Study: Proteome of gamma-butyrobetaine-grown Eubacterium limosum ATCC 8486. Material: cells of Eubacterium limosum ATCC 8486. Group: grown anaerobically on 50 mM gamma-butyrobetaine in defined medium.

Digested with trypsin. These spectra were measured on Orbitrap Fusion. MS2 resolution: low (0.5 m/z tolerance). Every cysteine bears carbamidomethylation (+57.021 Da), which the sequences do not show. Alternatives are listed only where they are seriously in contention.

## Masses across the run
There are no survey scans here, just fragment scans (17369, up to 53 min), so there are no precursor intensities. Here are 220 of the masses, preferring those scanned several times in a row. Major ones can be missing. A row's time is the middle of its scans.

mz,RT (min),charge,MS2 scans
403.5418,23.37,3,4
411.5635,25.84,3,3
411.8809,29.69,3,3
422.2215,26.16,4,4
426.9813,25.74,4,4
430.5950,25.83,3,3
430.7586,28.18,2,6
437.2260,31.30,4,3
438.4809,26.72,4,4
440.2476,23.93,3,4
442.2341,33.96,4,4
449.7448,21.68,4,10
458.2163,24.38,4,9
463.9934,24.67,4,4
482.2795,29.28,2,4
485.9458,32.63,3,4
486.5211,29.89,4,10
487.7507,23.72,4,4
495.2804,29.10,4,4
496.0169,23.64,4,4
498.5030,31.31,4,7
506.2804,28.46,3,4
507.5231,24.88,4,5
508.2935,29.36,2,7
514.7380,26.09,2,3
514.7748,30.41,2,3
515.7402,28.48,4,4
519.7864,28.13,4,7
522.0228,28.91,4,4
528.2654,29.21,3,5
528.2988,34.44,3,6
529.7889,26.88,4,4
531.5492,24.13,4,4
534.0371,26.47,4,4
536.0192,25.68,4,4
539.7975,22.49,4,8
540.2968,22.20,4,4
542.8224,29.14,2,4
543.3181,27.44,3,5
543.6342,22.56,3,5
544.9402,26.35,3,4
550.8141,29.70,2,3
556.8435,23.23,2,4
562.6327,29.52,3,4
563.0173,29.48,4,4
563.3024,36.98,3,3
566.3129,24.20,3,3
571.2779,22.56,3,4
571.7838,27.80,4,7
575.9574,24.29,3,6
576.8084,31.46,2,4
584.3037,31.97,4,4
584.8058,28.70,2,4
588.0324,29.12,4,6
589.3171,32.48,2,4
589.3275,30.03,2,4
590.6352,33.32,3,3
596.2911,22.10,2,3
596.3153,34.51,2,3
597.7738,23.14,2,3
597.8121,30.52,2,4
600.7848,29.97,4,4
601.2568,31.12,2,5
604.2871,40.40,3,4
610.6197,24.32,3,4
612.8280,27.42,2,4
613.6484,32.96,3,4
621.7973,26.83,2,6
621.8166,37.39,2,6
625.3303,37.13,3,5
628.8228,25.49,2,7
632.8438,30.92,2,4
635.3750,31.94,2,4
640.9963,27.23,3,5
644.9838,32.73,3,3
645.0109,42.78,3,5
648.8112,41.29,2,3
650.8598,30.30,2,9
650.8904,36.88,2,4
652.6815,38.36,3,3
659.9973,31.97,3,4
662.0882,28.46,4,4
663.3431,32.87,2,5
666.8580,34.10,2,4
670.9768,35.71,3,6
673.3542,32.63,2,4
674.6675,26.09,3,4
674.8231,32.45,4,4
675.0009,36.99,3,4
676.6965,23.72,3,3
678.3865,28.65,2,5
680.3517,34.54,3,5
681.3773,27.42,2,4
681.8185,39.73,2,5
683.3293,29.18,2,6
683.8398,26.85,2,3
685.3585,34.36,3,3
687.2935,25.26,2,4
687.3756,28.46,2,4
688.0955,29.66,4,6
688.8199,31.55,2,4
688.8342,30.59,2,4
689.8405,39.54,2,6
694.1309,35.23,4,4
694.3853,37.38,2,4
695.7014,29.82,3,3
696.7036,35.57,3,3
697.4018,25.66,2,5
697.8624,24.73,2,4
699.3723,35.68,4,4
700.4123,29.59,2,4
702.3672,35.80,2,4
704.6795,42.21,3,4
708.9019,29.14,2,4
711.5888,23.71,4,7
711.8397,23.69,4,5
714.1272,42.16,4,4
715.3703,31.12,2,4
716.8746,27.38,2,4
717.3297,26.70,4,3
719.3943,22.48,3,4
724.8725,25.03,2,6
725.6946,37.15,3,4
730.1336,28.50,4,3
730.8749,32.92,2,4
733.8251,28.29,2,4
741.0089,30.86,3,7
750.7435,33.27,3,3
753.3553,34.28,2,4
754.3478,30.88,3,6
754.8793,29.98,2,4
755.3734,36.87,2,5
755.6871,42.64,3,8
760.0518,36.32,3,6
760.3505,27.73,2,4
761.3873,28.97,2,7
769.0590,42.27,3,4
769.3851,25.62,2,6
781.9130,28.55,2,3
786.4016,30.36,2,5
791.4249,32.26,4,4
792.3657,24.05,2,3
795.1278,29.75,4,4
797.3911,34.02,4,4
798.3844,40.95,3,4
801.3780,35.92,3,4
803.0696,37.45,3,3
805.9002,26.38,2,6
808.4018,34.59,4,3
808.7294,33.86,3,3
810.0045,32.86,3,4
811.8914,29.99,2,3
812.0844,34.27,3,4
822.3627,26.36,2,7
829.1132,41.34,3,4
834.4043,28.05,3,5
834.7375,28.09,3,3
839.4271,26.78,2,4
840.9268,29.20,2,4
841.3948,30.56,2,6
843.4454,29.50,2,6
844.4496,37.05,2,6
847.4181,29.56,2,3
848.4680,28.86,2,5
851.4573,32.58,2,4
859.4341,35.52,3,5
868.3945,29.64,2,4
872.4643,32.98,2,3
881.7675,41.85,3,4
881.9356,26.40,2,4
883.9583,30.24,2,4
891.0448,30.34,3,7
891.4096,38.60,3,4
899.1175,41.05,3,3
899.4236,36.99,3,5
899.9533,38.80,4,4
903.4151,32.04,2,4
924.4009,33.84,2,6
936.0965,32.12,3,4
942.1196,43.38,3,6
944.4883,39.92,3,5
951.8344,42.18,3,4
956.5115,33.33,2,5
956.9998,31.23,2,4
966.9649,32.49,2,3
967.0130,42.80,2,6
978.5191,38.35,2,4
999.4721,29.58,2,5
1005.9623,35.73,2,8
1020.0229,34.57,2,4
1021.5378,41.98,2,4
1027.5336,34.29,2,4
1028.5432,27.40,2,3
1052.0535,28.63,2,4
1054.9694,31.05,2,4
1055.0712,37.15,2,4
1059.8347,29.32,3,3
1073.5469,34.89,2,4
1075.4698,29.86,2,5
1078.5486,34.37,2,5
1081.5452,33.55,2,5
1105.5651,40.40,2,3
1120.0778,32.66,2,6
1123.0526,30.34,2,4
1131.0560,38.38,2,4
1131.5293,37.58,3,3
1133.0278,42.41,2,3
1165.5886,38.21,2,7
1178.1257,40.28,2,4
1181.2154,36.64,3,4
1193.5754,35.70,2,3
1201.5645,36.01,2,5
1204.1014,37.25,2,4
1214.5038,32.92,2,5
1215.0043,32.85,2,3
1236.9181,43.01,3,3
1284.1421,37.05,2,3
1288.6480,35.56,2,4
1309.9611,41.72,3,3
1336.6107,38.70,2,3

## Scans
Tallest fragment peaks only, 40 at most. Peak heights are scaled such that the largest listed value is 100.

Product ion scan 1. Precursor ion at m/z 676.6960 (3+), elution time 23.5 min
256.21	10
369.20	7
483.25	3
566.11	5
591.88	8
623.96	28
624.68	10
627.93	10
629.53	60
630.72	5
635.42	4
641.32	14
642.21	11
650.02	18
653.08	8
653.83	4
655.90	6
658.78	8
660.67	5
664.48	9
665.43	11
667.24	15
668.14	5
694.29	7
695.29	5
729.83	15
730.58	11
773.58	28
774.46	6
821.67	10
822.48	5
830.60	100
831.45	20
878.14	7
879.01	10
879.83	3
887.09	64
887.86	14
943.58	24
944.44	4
Matched peaks:
694.29 y14(2+)
729.83 y15(2+) +A
773.58 y16(2+) +S
830.60 y17(2+) +N
887.09 y18(2+) +L
591.88 y18(3+)
943.58 y19(2+) +I
629.53 y19(3+)
256.21 b3 +AAI
369.20 b4 +L
483.25 b5 +N
641.32 b7 +SA
627.93 b14(2+)
Best hit: AAILNSANAAAANTTAKPETK 0.90
Source protein: Cell division protein FtsZ (ftsZ, A0AAC9QXG7)

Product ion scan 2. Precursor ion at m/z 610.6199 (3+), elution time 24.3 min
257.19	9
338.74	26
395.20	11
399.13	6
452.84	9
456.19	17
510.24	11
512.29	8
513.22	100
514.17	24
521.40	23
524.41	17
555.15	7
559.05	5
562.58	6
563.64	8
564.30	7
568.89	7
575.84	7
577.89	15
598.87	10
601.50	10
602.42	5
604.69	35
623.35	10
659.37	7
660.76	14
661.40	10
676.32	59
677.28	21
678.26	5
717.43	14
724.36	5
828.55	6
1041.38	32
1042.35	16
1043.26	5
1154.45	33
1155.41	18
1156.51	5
Matched peaks:
399.13 y3 +SHR
456.19 y4 +G
513.22 y5 +G
257.19 y5(2+)
676.32 y6 +Y
338.74 y6(2+)
395.20 y7(2+) +L
452.84 y8(2+) +D
660.76 y12(2+)
717.43 y13(2+) +I
524.41 y14(3+) +H
562.58 y15(3+) +D
623.35 b6
724.36 b7 +T
1041.38 b10 +SDD
521.40 b10(2+)
1154.45 b11 +L
577.89 b11(2+)
828.55 b16(2+)
512.29 b10-H2O(2+)
568.89 b11-H2O(2+)
510.24 b5 or y9(2+)
514.17 y5 M+1
677.28 y6 M+1
1042.35 b10 M+1
1155.41 b11 M+1
Best hit: SGDHIITSDDLYGGSHR 0.99
Source protein: Cystathionine gamma-synthase (B2M23_08265, A0AAC9QTQ4)

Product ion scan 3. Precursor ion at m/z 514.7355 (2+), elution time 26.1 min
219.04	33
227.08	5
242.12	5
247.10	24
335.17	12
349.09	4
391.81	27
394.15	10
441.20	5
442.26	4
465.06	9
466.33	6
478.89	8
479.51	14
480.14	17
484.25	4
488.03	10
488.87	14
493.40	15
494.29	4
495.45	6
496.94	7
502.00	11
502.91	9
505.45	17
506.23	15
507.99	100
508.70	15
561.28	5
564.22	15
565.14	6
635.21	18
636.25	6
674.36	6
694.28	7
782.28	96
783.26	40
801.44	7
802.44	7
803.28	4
Matched peaks:
335.17 y2 +CR
564.22 y4 +ND
635.21 y5 +A
782.28 y6 +F
391.81 y6(2+)
441.20 y7(2+) +V
247.10 b2 +FV
394.15 b3 +F
694.28 b6 +AND
561.28 b5-H2O
219.04 a2
565.14 y4 M+1
636.25 y5 M+1
783.26 y6 M+1
Best hit: FVFANDCR 0.99
Source protein: F420-0--gamma-glutamyl ligase (B2M23_04005, A0AAC9QS91)

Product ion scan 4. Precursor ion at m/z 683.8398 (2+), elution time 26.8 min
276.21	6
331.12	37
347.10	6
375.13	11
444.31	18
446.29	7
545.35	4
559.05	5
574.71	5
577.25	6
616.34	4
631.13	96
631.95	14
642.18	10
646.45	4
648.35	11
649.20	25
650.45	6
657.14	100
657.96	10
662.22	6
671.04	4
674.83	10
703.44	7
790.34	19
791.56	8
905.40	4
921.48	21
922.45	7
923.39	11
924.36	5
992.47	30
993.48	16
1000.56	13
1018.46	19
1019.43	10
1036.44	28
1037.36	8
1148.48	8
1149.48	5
Matched peaks:
331.12 y3 +PSK
444.31 y4 +L
545.35 y5 +T
616.34 y6 +A
703.44 y7 +S
790.34 y8 +S
921.48 y9 +M
992.47 y10 +A
1148.48 y12 +GV
574.71 y12(2+)
276.21 b3 +SMG
375.13 b4 +V
446.29 b5 +A
577.25 b6 +M
923.39 b10
1036.44 b11 +L
905.40 b10-H2O
1018.46 b11-H2O
347.10 a4
674.83 precursor-H2O(2+)
922.45 y9 M+1
924.36 b10 M+1
993.48 y10 M+1
1019.43 b11-H2O M+1
1037.36 b11 M+1
1149.48 y12 M+1
Best hit: SMGVAMSSATLPSK 0.99
Source protein: PTS-dependent dihydroxyacetone kinase, dihydroxyacetone-binding subunit DhaK (dhaK_4, A0A6N3ECA4)

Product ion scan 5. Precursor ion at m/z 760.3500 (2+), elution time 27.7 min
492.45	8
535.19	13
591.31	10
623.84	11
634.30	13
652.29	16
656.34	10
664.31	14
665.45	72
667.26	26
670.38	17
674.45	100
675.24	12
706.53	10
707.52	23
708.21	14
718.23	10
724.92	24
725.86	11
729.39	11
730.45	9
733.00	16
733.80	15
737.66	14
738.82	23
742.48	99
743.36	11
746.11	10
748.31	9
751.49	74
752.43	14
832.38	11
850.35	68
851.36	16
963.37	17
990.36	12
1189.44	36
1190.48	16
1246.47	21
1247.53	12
Matched peaks:
535.19 y5
664.31 y6 +E
850.35 y7 +W
963.37 y8 +I
1189.44 y10 +PE
1246.47 y11 +G
623.84 y11(2+)
674.45 y12(2+) +T
724.92 y13(2+) +T
670.38 b7
665.45 y12-H2O(2+)
652.29 b7-H2O
751.49 precursor-H2O(2+)
851.36 y7 M+1
1190.48 y10 M+1
1247.53 y11 M+1
Best hit: ATTGPEIWEDTDGK 0.99
Source protein: Cysteine synthase (B2M23_08270, A0AAC9QTX2)

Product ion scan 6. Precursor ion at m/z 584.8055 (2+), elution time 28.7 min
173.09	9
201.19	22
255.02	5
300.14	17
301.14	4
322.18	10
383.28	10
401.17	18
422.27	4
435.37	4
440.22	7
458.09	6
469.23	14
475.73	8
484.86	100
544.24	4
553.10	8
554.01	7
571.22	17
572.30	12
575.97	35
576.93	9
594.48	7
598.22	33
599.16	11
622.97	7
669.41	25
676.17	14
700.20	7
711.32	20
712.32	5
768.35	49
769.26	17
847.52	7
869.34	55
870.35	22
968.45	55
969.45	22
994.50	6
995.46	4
Matched peaks:
322.18 y2 +FR
469.23 y3 +M(ox)
598.22 y4 +E
711.32 y5 +I
768.35 y6 +G
869.34 y7 +T
435.37 y7(2+)
968.45 y8 +V
484.86 y8(2+)
201.19 b2 +TV
300.14 b3 +V
401.17 b4 +T
458.09 b5 +G
571.22 b6 +I
847.52 b8 +EM(ox)
994.50 b9 +F
475.73 y8-H2O(2+)
383.28 b4-H2O
440.22 b5-H2O
173.09 a2
575.97 precursor-H2O(2+)
599.16 y4 M+1
712.32 y5 M+1
769.26 y6 M+1
870.35 y7 M+1
969.45 y8 M+1
995.46 b9 M+1
Best hit: TVVTGIEM(ox)FR 0.99
Source protein: Elongation factor Tu (tuf, A0AAC9QSY0)

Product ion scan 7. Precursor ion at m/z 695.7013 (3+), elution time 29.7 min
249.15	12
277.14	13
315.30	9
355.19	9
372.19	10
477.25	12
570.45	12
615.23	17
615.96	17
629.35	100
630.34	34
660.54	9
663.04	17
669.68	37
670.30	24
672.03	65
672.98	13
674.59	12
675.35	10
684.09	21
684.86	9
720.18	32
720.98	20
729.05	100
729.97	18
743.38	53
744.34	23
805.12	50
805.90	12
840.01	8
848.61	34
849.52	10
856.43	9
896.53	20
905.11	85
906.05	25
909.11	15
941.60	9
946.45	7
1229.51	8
Matched peaks:
629.35 y6
315.30 y6(2+)
743.38 y7 +N
856.43 y8 +L
570.45 y11(2+) +PDA
805.12 y15(2+)
848.61 y16(2+) +S
905.11 y17(2+) +L
277.14 b2 +YI
477.25 b4 +LS
946.45 b8
1229.51 b11 +PDA
615.23 b11(2+)
672.03 b12(2+) +L
729.05 b13(2+) +N
941.60 b17(2+)
663.04 b12-H2O(2+)
249.15 a2
372.19 b3-H2O or y7(2+)
630.34 y6 M+1
744.34 y7 M+1
Best hit: YILSPEKDPDALNPTNLGK 0.90
Source protein: Bifunctional protein FolD (folD, A0AAC9QSF5)

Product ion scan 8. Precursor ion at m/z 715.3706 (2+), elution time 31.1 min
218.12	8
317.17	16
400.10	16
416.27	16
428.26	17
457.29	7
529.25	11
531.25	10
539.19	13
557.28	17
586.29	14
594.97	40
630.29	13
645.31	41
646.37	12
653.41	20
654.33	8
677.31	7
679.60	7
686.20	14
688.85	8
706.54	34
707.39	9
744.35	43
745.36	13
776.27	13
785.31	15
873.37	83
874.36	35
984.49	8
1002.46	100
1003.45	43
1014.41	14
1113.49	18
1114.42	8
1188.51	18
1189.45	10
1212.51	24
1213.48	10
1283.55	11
Matched peaks:
218.12 y2 +AK
317.17 y3 +V
416.27 y4 +V
531.25 y5 +D
645.31 y6 +N
744.35 y7 +V
873.37 y8 +E
1002.46 y9 +E
1188.51 y10 +W
594.97 y10(2+)
630.29 y11(2+) +A
428.26 b4
557.28 b5 +E
686.20 b6 +E
785.31 b7 +V
1014.41 b9 +ND
1113.49 b10 +V
1212.51 b11 +V
1283.55 b12 +A
984.49 y9-H2O
539.19 b5-H2O
400.10 a4
529.25 a5
706.54 precursor-H2O(2+)
646.37 y6 M+1
745.36 y7 M+1
874.36 y8 M+1
1003.45 y9 M+1
1114.42 b10 M+1
1189.45 y10 M+1
1213.48 b11 M+1
Best hit: LGAWEEVNDVVAK 0.99
Source protein: CO-methylating acetyl-CoA synthase (acsB, A0AAC9W319)

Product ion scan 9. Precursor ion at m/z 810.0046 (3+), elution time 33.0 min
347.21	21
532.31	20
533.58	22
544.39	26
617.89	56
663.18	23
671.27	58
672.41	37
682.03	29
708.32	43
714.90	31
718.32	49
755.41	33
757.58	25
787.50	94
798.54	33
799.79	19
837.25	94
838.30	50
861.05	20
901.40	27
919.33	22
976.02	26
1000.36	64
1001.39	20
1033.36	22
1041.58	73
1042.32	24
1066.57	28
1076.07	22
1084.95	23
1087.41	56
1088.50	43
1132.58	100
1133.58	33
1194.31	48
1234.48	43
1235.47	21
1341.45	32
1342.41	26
Matched peaks:
347.21 y3 +SIK
708.32 y6 +DDM
837.25 y7 +E
1000.36 y8 +Y
1087.41 y9 +S
544.39 y9(2+)
1234.48 y10 +F
617.89 y10(2+)
682.03 y11(2+) +Q
755.41 y12(2+) +F
532.31 b4
718.32 b6 +GE
919.33 b8 +NS
1194.31 b10 +FQ
1341.45 b11 +F
671.27 b11(2+)
714.90 b12(2+) +S
861.05 b14(2+) +YE
976.02 b16(2+) +DD
1041.58 b17(2+) +M
1084.95 b18(2+) +S
787.50 b13-H2O(2+)
1076.07 b18-H2O(2+)
1132.58 b19-H2O(2+)
838.30 y7 M+1
1001.39 y8 M+1
1088.50 y9 M+1
1235.47 y10 M+1
1342.41 b11 M+1
Best hit: LCEEGENSFQFSYEDDMSIK 0.99
Source protein: Formate--tetrahydrofolate ligase (fhs, A0AAC9QSG9)

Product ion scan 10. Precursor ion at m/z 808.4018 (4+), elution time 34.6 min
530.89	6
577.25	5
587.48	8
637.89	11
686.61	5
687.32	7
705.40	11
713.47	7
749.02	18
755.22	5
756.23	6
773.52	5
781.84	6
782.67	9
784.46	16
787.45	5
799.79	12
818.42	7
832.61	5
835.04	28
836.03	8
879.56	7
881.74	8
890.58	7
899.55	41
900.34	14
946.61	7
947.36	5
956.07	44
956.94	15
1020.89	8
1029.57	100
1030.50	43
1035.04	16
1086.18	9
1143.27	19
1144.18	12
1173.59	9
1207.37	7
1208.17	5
Matched peaks:
713.47 y11(2+)
749.02 y12(2+) +A
784.46 y13(2+) +A
835.04 y14(2+) +T
899.55 y15(2+) +E
956.07 y16(2+) +L
637.89 y16(3+)
1029.57 y17(2+) +F
1086.18 y18(2+) +I
1143.27 y19(2+) +N
1207.37 y20(2+) +Q
1035.04 y26(3+)
577.25 b5
705.40 b6 +Q
818.42 b7 +I
946.61 b8 +Q
530.89 b9(2+) +N
1173.59 b10 +I
587.48 b10(2+)
832.61 b14(2+)
890.58 y15-H2O(2+)
687.32 b6-H2O
Best hit: KEGYVQIQNIFLETAANEKEHAEMFYK 0.99
Source protein: Rubrerythrin family protein (B2M23_05680, A0AAC9QSX9)

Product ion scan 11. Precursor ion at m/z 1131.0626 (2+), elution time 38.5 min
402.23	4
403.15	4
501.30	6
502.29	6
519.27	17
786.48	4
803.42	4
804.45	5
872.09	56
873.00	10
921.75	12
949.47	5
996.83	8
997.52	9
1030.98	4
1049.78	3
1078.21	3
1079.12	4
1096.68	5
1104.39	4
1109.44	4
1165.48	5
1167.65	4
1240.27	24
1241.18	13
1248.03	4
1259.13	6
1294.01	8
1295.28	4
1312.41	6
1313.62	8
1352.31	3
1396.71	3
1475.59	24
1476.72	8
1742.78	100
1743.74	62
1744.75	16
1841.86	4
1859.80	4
Matched peaks:
1165.48 y10
1312.41 y11 +F
1475.59 y12 +Y
1742.78 y15 +PGL
872.09 y15(2+)
1841.86 y16 +V
921.75 y16(2+)
519.27 b5
786.48 b8 +PGL
949.47 b9 +Y
1096.68 b10 +F
402.23 b4-H2O
501.30 b5-H2O
502.29 b5-NH3
1476.72 y12 M+1
1743.74 y15 M+1
Best hit: SNFAVPGLYFYDNDVVEIAK 0.90
Source protein: Glucose-1-phosphate thymidylyltransferase (rfbA, A0AAC9QTH1)

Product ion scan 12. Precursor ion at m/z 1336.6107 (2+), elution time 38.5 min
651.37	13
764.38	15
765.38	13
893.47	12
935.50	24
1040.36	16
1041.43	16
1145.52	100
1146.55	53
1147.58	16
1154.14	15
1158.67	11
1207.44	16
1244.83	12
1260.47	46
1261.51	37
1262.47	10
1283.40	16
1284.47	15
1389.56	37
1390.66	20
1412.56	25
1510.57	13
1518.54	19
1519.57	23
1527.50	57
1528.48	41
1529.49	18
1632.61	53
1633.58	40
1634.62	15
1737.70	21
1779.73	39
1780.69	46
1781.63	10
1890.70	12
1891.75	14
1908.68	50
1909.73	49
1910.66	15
Matched peaks:
935.50 y8
1145.52 y10 +PL
1260.47 y11 +D
1389.56 y12 +E
1518.54 y13 +E
1632.61 y14 +N
1779.73 y15 +F
1908.68 y16 +E
1158.67 y19(2+) +MYI
651.37 b6
764.38 b7 +I
893.47 b8 +E
1040.36 b9 +F
1283.40 b11 +NE
1412.56 b12 +E
1527.50 b13 +D
1737.70 b15 +PL
1890.70 y16-H2O
1510.57 b13-NH3
1146.55 y10 M+1
1261.51 y11 M+1
1284.47 b11 M+1
1390.66 y12 M+1
1528.48 b13 M+1
1633.58 y14 M+1
1780.69 y15 M+1
1909.73 y16 M+1
Best hit: IAGDMYIEFNEEDPLSCAEEVIK 0.99
Source protein: Carbon monoxide dehydrogenase (cooS, A0AAC9W304)

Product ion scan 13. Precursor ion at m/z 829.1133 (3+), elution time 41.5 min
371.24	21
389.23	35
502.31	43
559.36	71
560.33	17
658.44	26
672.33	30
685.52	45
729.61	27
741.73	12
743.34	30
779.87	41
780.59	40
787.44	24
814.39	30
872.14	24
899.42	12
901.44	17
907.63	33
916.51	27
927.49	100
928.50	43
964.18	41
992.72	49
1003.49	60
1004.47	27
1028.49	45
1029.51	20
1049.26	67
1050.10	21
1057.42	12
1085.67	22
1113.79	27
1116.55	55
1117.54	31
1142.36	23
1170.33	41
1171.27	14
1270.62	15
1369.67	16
Matched peaks:
389.23 y3 +ELK
502.31 y4 +L
559.36 y5 +G
658.44 y6 +V
787.44 y7 +E
916.51 y8 +E
1003.49 y9 +S
1116.55 y10 +I
729.61 y14(2+)
779.87 y15(2+) +T
872.14 y17(2+) +AL
907.63 y18(2+) +A
1142.36 y22(2+)
743.34 b7
814.39 b8 +A
927.49 b9 +L
1028.49 b10 +T
1270.62 b13 +GGQ
1369.67 b14 +V
685.52 b14(2+)
741.73 b15(2+) +I
992.72 b20(2+)
1049.26 b21(2+) +L
1113.79 b22(2+) +E
1170.33 b23(2+) +L
371.24 y3-H2O
672.33 b6 or y12(2+)
899.42 y8-NH3 or a9
964.18 y19(2+) or b19(2+)
1085.67 y21(2+) or b11
560.33 y5 M+1
928.50 b9 M+1
1004.47 y9 M+1
1029.51 b10 M+1
1117.54 y10 M+1
Best hit: AMLQDIAALTGGQVISEEVGLELK 0.99
Source protein: Chaperonin GroEL (groEL, A0AAC9W3R0)

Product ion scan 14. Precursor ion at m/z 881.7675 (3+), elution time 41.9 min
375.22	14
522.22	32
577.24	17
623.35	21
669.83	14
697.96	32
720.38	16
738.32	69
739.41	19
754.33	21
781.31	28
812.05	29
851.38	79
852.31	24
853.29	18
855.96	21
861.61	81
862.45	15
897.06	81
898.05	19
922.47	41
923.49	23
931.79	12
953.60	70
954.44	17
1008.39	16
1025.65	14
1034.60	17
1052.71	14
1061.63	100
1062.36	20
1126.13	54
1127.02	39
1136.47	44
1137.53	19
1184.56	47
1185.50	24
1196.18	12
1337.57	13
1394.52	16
Matched peaks:
375.22 y3 +VEK
522.22 y4 +F
623.35 y5 +T
738.32 y6 +D
851.38 y7 +I
922.47 y8 +A
1136.47 y10 +DV
931.79 y17(2+)
577.24 b6
781.31 b8 +GF
1008.39 b10 +QV
1337.57 b13 +TDL
1394.52 b14 +G
697.96 b14(2+)
754.33 b15(2+) +I
812.05 b16(2+) +D
861.61 b17(2+) +V
897.06 b18(2+) +A
953.60 b19(2+) +I
1061.63 b21(2+) +DT
1184.56 b23(2+) +FV
720.38 y6-H2O
1196.18 y23-H2O(2+)
1052.71 b21-H2O(2+)
1126.13 b22-H2O(2+)
739.41 y6 M+1
852.31 y7 M+1
923.49 y8 M+1
1137.53 y10 M+1
Best hit: SM(ox)AEAAGFQVTDLGIDVAIDTFVEK 0.99
Source protein: Quaternary-amine-specific corrinoid protein (mtqC, P0DX07)

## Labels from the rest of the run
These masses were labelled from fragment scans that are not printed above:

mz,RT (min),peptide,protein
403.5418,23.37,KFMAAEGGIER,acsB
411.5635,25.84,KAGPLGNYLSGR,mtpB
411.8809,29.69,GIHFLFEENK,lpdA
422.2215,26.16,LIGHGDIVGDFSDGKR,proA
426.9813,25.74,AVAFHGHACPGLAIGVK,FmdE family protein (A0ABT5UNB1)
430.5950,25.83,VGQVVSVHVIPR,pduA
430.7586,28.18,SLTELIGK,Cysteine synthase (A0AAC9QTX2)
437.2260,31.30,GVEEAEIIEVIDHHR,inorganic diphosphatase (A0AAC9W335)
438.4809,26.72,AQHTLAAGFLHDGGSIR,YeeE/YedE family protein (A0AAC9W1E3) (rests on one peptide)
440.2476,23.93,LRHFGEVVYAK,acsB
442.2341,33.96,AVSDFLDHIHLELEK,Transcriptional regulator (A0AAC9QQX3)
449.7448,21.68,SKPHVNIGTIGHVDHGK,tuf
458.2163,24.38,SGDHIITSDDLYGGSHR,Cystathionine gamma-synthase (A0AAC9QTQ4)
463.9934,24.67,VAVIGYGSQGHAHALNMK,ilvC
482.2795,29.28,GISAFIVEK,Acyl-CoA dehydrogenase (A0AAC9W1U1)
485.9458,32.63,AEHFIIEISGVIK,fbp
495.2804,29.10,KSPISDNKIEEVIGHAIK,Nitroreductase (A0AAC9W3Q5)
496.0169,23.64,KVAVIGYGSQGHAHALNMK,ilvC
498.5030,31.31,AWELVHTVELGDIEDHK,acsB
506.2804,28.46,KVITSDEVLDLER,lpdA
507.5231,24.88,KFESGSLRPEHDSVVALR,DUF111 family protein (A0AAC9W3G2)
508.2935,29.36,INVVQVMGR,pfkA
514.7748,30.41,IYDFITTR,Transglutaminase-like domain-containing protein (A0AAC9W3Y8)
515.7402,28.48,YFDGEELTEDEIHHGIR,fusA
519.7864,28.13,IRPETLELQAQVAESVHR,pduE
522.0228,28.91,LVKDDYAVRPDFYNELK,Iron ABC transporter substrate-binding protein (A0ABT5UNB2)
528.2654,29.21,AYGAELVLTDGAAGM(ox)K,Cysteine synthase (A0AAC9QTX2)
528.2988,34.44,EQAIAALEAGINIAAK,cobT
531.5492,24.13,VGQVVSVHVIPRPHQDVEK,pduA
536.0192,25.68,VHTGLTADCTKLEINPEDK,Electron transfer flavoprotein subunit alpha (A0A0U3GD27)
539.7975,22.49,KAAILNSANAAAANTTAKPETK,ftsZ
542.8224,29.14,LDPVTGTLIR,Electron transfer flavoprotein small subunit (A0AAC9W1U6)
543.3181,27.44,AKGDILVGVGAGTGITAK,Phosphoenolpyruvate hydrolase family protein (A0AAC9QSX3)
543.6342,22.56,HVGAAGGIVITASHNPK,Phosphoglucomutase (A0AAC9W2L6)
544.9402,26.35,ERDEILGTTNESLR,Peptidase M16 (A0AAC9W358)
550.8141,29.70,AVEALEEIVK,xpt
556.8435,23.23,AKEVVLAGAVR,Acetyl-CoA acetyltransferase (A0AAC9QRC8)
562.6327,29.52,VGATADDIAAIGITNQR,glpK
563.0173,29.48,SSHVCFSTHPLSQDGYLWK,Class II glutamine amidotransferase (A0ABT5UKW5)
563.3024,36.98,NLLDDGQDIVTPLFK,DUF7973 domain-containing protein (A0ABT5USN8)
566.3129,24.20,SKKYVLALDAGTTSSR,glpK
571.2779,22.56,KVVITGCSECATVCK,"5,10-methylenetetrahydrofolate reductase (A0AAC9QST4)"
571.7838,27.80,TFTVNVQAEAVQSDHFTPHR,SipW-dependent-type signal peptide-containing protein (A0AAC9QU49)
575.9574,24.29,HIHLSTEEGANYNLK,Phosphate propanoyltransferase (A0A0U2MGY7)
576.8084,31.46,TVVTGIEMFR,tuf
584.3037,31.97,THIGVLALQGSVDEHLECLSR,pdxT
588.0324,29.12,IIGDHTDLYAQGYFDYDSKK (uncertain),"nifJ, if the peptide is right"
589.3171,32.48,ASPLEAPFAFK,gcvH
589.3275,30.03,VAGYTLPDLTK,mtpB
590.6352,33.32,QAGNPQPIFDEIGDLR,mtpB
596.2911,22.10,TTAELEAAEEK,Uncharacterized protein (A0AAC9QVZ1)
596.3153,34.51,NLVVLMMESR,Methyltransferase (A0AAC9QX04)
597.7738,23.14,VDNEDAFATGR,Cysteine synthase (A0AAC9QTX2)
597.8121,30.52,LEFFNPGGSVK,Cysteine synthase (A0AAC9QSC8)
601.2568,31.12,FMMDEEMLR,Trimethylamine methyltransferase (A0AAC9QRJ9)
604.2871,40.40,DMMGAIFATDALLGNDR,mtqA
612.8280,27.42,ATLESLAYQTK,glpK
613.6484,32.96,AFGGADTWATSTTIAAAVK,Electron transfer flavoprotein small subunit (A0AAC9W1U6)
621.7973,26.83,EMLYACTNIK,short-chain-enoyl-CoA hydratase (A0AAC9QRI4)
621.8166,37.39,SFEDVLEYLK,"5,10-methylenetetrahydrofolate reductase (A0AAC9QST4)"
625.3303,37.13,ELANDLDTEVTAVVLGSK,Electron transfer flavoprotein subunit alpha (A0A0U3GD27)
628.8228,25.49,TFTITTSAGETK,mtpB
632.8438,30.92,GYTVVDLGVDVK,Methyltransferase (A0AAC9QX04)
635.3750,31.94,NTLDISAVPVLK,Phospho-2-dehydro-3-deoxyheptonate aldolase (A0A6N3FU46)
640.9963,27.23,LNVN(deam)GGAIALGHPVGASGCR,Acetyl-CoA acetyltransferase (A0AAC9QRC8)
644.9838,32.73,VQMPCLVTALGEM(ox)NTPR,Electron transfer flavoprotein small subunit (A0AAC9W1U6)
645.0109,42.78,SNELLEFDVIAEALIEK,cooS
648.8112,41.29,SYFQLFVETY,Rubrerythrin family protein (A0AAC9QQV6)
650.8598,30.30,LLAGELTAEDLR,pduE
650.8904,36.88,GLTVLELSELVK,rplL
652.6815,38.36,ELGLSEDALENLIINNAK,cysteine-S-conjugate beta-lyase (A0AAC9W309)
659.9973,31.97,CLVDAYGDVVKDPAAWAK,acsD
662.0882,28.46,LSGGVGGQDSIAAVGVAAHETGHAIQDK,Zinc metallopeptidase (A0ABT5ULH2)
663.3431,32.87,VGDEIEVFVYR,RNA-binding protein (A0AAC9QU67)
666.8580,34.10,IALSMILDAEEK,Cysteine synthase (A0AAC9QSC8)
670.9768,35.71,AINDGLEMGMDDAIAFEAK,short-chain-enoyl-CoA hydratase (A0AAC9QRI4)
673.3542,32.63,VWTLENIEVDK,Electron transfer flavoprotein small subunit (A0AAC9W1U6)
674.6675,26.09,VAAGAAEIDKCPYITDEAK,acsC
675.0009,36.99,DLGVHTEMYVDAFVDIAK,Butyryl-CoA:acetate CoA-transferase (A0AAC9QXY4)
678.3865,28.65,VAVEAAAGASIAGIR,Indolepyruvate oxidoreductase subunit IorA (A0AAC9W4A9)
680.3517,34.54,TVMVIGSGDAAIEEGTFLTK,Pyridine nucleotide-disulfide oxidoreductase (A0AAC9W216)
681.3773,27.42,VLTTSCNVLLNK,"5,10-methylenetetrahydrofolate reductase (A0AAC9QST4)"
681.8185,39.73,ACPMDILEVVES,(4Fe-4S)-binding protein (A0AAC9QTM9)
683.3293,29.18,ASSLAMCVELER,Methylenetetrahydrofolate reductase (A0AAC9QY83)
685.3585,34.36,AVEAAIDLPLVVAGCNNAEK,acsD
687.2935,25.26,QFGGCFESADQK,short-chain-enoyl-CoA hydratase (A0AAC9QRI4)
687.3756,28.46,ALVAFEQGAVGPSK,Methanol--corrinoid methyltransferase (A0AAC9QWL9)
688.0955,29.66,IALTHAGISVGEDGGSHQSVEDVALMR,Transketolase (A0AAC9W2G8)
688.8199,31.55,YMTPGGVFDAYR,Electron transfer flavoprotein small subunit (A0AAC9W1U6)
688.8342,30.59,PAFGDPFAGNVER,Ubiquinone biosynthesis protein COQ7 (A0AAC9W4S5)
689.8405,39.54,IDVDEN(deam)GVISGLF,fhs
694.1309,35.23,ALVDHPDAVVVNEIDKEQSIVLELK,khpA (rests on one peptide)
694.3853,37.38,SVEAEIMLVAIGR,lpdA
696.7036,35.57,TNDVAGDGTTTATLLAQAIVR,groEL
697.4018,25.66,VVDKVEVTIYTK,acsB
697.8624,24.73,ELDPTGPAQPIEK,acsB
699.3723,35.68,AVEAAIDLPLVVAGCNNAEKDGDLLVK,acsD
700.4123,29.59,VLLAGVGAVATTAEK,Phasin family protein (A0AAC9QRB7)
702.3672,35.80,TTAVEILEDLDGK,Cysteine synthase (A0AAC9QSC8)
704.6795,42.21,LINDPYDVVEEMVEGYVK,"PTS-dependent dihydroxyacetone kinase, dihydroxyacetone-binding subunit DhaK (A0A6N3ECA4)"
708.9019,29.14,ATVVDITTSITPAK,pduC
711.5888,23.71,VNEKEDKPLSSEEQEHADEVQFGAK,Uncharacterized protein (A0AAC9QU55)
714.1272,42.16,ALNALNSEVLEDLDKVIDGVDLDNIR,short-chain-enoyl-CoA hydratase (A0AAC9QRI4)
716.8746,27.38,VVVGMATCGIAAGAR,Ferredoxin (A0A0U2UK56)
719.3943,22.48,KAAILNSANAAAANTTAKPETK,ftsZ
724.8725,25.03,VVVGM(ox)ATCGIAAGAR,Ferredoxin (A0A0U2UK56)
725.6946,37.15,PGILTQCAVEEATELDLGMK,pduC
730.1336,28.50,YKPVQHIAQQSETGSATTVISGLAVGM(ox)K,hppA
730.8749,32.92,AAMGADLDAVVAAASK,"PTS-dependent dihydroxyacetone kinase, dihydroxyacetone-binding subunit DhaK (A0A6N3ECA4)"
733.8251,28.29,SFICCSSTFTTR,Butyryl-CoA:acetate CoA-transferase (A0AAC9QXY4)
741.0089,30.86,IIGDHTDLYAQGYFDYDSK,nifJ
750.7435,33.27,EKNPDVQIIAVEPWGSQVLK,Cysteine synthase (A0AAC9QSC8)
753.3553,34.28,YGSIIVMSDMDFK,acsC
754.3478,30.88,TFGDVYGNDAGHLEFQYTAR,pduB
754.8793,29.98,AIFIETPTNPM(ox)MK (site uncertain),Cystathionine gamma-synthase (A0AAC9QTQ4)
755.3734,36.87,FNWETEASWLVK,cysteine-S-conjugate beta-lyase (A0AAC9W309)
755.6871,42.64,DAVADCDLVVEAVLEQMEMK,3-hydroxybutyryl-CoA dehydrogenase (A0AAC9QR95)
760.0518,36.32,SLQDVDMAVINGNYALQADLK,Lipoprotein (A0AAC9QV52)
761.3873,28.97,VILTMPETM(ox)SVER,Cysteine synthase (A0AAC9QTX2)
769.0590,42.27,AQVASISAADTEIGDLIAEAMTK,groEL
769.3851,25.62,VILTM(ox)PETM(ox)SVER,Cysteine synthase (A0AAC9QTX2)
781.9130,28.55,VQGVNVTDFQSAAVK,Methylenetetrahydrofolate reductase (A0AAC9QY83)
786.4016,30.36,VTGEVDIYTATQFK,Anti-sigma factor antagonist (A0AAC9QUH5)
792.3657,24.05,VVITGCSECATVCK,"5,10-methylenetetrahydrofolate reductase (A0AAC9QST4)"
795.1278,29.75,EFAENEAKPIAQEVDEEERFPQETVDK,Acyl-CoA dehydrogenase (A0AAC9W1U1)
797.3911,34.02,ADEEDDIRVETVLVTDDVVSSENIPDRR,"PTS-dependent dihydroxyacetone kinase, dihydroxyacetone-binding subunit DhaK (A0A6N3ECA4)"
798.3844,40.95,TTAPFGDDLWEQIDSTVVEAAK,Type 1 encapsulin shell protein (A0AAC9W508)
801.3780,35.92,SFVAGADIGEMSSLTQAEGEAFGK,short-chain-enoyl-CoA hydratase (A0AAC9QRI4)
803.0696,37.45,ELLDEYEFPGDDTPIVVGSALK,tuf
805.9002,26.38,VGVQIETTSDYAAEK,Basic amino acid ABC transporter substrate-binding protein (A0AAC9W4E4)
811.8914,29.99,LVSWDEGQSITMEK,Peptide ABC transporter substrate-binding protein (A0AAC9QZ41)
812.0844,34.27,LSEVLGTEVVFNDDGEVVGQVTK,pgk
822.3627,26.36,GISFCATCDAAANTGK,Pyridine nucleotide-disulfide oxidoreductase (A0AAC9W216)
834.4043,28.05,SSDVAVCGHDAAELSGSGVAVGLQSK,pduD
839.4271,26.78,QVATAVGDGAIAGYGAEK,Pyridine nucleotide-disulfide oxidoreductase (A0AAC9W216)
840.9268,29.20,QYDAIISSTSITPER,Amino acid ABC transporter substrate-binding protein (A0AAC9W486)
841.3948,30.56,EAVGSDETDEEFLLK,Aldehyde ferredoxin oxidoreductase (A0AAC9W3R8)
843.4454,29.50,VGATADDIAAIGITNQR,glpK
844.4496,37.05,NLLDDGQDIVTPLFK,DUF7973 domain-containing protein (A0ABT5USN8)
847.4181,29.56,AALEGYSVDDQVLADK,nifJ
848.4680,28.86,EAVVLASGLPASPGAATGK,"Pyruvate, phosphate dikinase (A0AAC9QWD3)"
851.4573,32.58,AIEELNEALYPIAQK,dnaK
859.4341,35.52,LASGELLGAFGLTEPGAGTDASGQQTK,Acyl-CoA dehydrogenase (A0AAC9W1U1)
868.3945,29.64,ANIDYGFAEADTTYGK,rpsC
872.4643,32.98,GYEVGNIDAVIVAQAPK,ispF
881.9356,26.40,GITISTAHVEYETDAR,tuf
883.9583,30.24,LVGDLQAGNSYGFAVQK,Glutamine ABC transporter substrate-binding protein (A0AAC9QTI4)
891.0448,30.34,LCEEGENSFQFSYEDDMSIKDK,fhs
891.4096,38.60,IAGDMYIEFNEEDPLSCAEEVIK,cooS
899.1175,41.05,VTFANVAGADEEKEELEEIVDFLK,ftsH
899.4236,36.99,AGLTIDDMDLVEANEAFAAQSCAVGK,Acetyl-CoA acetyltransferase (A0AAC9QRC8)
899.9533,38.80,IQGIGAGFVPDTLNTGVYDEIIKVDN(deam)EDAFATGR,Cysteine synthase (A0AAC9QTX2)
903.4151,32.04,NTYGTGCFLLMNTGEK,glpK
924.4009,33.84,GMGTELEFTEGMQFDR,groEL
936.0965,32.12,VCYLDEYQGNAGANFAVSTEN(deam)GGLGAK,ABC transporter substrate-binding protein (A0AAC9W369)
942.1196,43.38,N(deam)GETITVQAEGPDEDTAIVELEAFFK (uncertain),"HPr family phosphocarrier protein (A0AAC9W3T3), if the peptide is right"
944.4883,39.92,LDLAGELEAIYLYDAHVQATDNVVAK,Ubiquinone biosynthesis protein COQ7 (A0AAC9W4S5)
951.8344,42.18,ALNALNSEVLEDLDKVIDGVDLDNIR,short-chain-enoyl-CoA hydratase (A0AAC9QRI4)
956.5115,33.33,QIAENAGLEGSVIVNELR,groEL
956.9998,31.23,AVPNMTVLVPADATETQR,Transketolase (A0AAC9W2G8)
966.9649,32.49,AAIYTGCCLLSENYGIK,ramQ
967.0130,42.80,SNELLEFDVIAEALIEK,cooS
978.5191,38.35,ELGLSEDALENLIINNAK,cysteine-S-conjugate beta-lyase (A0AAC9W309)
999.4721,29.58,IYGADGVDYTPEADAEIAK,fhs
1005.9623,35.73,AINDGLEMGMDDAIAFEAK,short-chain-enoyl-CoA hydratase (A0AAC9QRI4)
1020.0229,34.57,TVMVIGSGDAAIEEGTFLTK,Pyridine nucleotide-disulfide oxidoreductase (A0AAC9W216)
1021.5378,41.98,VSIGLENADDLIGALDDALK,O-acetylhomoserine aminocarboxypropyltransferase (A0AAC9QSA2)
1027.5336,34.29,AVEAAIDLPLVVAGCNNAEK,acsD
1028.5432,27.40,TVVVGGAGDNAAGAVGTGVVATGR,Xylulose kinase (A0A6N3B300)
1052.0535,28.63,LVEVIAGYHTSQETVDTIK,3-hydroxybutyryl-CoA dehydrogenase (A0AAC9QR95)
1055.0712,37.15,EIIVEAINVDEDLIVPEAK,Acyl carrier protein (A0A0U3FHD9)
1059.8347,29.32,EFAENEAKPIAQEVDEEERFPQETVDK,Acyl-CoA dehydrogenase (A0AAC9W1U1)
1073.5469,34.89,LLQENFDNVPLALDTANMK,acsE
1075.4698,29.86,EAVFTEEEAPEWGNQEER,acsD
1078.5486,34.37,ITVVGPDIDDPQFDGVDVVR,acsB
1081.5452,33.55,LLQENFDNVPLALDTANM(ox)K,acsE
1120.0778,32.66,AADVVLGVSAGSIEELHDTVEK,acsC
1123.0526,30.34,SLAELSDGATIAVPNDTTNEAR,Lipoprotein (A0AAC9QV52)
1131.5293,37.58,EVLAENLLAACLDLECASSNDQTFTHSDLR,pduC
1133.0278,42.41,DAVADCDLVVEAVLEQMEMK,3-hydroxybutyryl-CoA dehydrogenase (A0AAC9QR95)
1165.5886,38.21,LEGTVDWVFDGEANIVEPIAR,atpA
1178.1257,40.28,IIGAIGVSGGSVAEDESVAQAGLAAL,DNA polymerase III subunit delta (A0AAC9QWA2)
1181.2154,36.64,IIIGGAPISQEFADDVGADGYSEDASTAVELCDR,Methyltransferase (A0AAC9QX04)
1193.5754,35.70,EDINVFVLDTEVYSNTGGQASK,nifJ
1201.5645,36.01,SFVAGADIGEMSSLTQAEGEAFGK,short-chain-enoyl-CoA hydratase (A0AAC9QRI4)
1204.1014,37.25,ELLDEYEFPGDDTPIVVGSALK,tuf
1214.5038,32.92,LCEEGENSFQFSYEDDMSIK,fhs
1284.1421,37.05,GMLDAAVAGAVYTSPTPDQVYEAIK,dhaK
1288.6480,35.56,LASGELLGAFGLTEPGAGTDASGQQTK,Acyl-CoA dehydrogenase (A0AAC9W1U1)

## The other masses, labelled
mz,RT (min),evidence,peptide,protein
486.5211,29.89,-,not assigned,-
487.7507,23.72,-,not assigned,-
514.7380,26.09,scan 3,FVFANDCR,F420-0--gamma-glutamyl ligase (A0AAC9QS91)
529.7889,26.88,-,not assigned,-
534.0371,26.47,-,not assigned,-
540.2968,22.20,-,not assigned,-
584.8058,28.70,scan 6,TVVTGIEM(ox)FR,tuf
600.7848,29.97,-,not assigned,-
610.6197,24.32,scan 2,SGDHIITSDDLYGGSHR,Cystathionine gamma-synthase (A0AAC9QTQ4)
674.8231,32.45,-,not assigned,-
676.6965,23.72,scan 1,AAILNSANAAAANTTAKPETK,ftsZ
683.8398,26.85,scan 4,SMGVAMSSATLPSK,"PTS-dependent dihydroxyacetone kinase, dihydroxyacetone-binding subunit DhaK (A0A6N3ECA4)"
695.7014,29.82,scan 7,YILSPEKDPDALNPTNLGK,folD
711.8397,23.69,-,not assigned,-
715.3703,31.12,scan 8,LGAWEEVNDVVAK,acsB
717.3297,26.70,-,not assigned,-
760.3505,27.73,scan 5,ATTGPEIWEDTDGK,Cysteine synthase (A0AAC9QTX2)
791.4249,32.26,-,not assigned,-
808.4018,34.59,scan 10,KEGYVQIQNIFLETAANEKEHAEMFYK,Rubrerythrin family protein (A0AAC9QSX9)
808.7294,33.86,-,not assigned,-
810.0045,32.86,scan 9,LCEEGENSFQFSYEDDMSIK,fhs
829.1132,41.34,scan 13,AMLQDIAALTGGQVISEEVGLELK,groEL
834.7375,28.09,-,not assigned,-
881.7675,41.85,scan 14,SM(ox)AEAAGFQVTDLGIDVAIDTFVEK,mtqC
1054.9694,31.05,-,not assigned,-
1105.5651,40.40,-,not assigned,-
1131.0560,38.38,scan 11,SNFAVPGLYFYDNDVVEIAK,rfbA
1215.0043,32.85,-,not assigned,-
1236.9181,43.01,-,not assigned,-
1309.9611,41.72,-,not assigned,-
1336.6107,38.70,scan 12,IAGDMYIEFNEEDPLSCAEEVIK,cooS

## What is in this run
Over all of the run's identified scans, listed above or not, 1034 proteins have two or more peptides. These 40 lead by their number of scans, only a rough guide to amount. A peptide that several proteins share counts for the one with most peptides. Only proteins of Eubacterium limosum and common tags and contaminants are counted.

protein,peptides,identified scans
"Cysteine synthase (B2M23_08270, A0AAC9QTX2)",38,530
"Trimethylamine methyltransferase (B2M23_02255, A0AAC9QRJ9)",25,272
"Electron transfer flavoprotein small subunit (B2M23_01175, A0AAC9W1U6)",16,237
"Acetyl-CoA decarbonylase/synthase complex subunit gamma (acsC, A0AAC9W2C6)",28,213
"Acyl-CoA dehydrogenase (B2M23_01180, A0AAC9W1U1)",22,178
"Carbon monoxide dehydrogenase (acsE, A0A0U3EME7)",19,176
"Formate--tetrahydrofolate ligase (fhs, A0AAC9QSG9)",28,175
"Acetyl-CoA decarbonylase/synthase complex subunit delta (acsD, A0AAC9QTQ6)",16,174
"Lipoprotein (B2M23_12520, A0AAC9QV52)",16,165
"CO-methylating acetyl-CoA synthase (acsB, A0AAC9W319)",33,157
"Elongation factor Tu (tuf, A0AAC9QSY0)",24,136
"Chaperonin GroEL (groEL, A0AAC9W3R0)",30,132
"Quaternary-amine-specific corrinoid protein (mtqC, P0DX07)",6,125
"Pyruvate:ferredoxin oxidoreductase (nifJ, A0AAC9W427)",47,124
"Carbon monoxide dehydrogenase (cooS, A0AAC9W304)",26,120
"3-hydroxybutyryl-CoA dehydrogenase (B2M23_01185, A0AAC9QR95)",11,116
"short-chain-enoyl-CoA hydratase (B2M23_01190, A0AAC9QRI4)",20,110
"Glycerol kinase (glpK, A0AAC9W3D5)",20,92
"Methylcorrinoid:tetrahydrofolate methyltransferase (mtqA, P0DX08)",13,88
"Aldehyde ferredoxin oxidoreductase (B2M23_16025, A0AAC9W3R8)",33,87
"Acetyl-CoA acetyltransferase (B2M23_01195, A0AAC9QRC8)",21,86
"Response regulator SirA (B2M23_03320, A0AAC9QRZ5)",3,79
"Cystathionine gamma-synthase (B2M23_08265, A0AAC9QTQ4)",9,78
"cysteine-S-conjugate beta-lyase (B2M23_08260, A0AAC9W309)",20,75
"Pyruvate, phosphate dikinase (B2M23_15665, A0AAC9QWD3)",36,72
"Molybdopterin oxidoreductase (B2M23_10135, A0AAC9W354)",45,71
"Electron transfer flavoprotein subunit alpha (B2M23_01170, A0A0U3GD27)",13,71
"V-type ATP synthase alpha chain (atpA, A0AAC9W591)",24,67
"Dihydrolipoyl dehydrogenase (lpdA, A0AAC9QSL9)",21,64
"Ferredoxin (B2M23_11935, A0AAC9QUW4)",29,60
"Large ribosomal subunit protein bL12 (rplL, A0A0U3G159)",10,59
"PTS-dependent dihydroxyacetone kinase, dihydroxyacetone-binding subunit DhaK (dhaK_4, A0A6N3ECA4)",18,56
"5,10-methylenetetrahydrofolate reductase (B2M23_04860, A0AAC9QST4)",18,56
"Uncharacterized protein (B2M23_10700, A0AAC9QU55)",9,55
"Formate dehydrogenase subunit alpha (B2M23_12645, A0AAC9QV84)",32,54
"Elongation factor G (fusA, A0AAC9QUZ2)",28,54
"Pyridine nucleotide-disulfide oxidoreductase (B2M23_03330, A0AAC9W216)",15,53
"Butyryl-CoA:acetate CoA-transferase (B2M23_20590, A0AAC9QXY4)",18,50
"NADH dehydrogenase (B2M23_11930, A0AAC9QUJ7)",20,48
"ABC transporter substrate-binding protein (B2M23_08740, A0AAC9W369)",18,47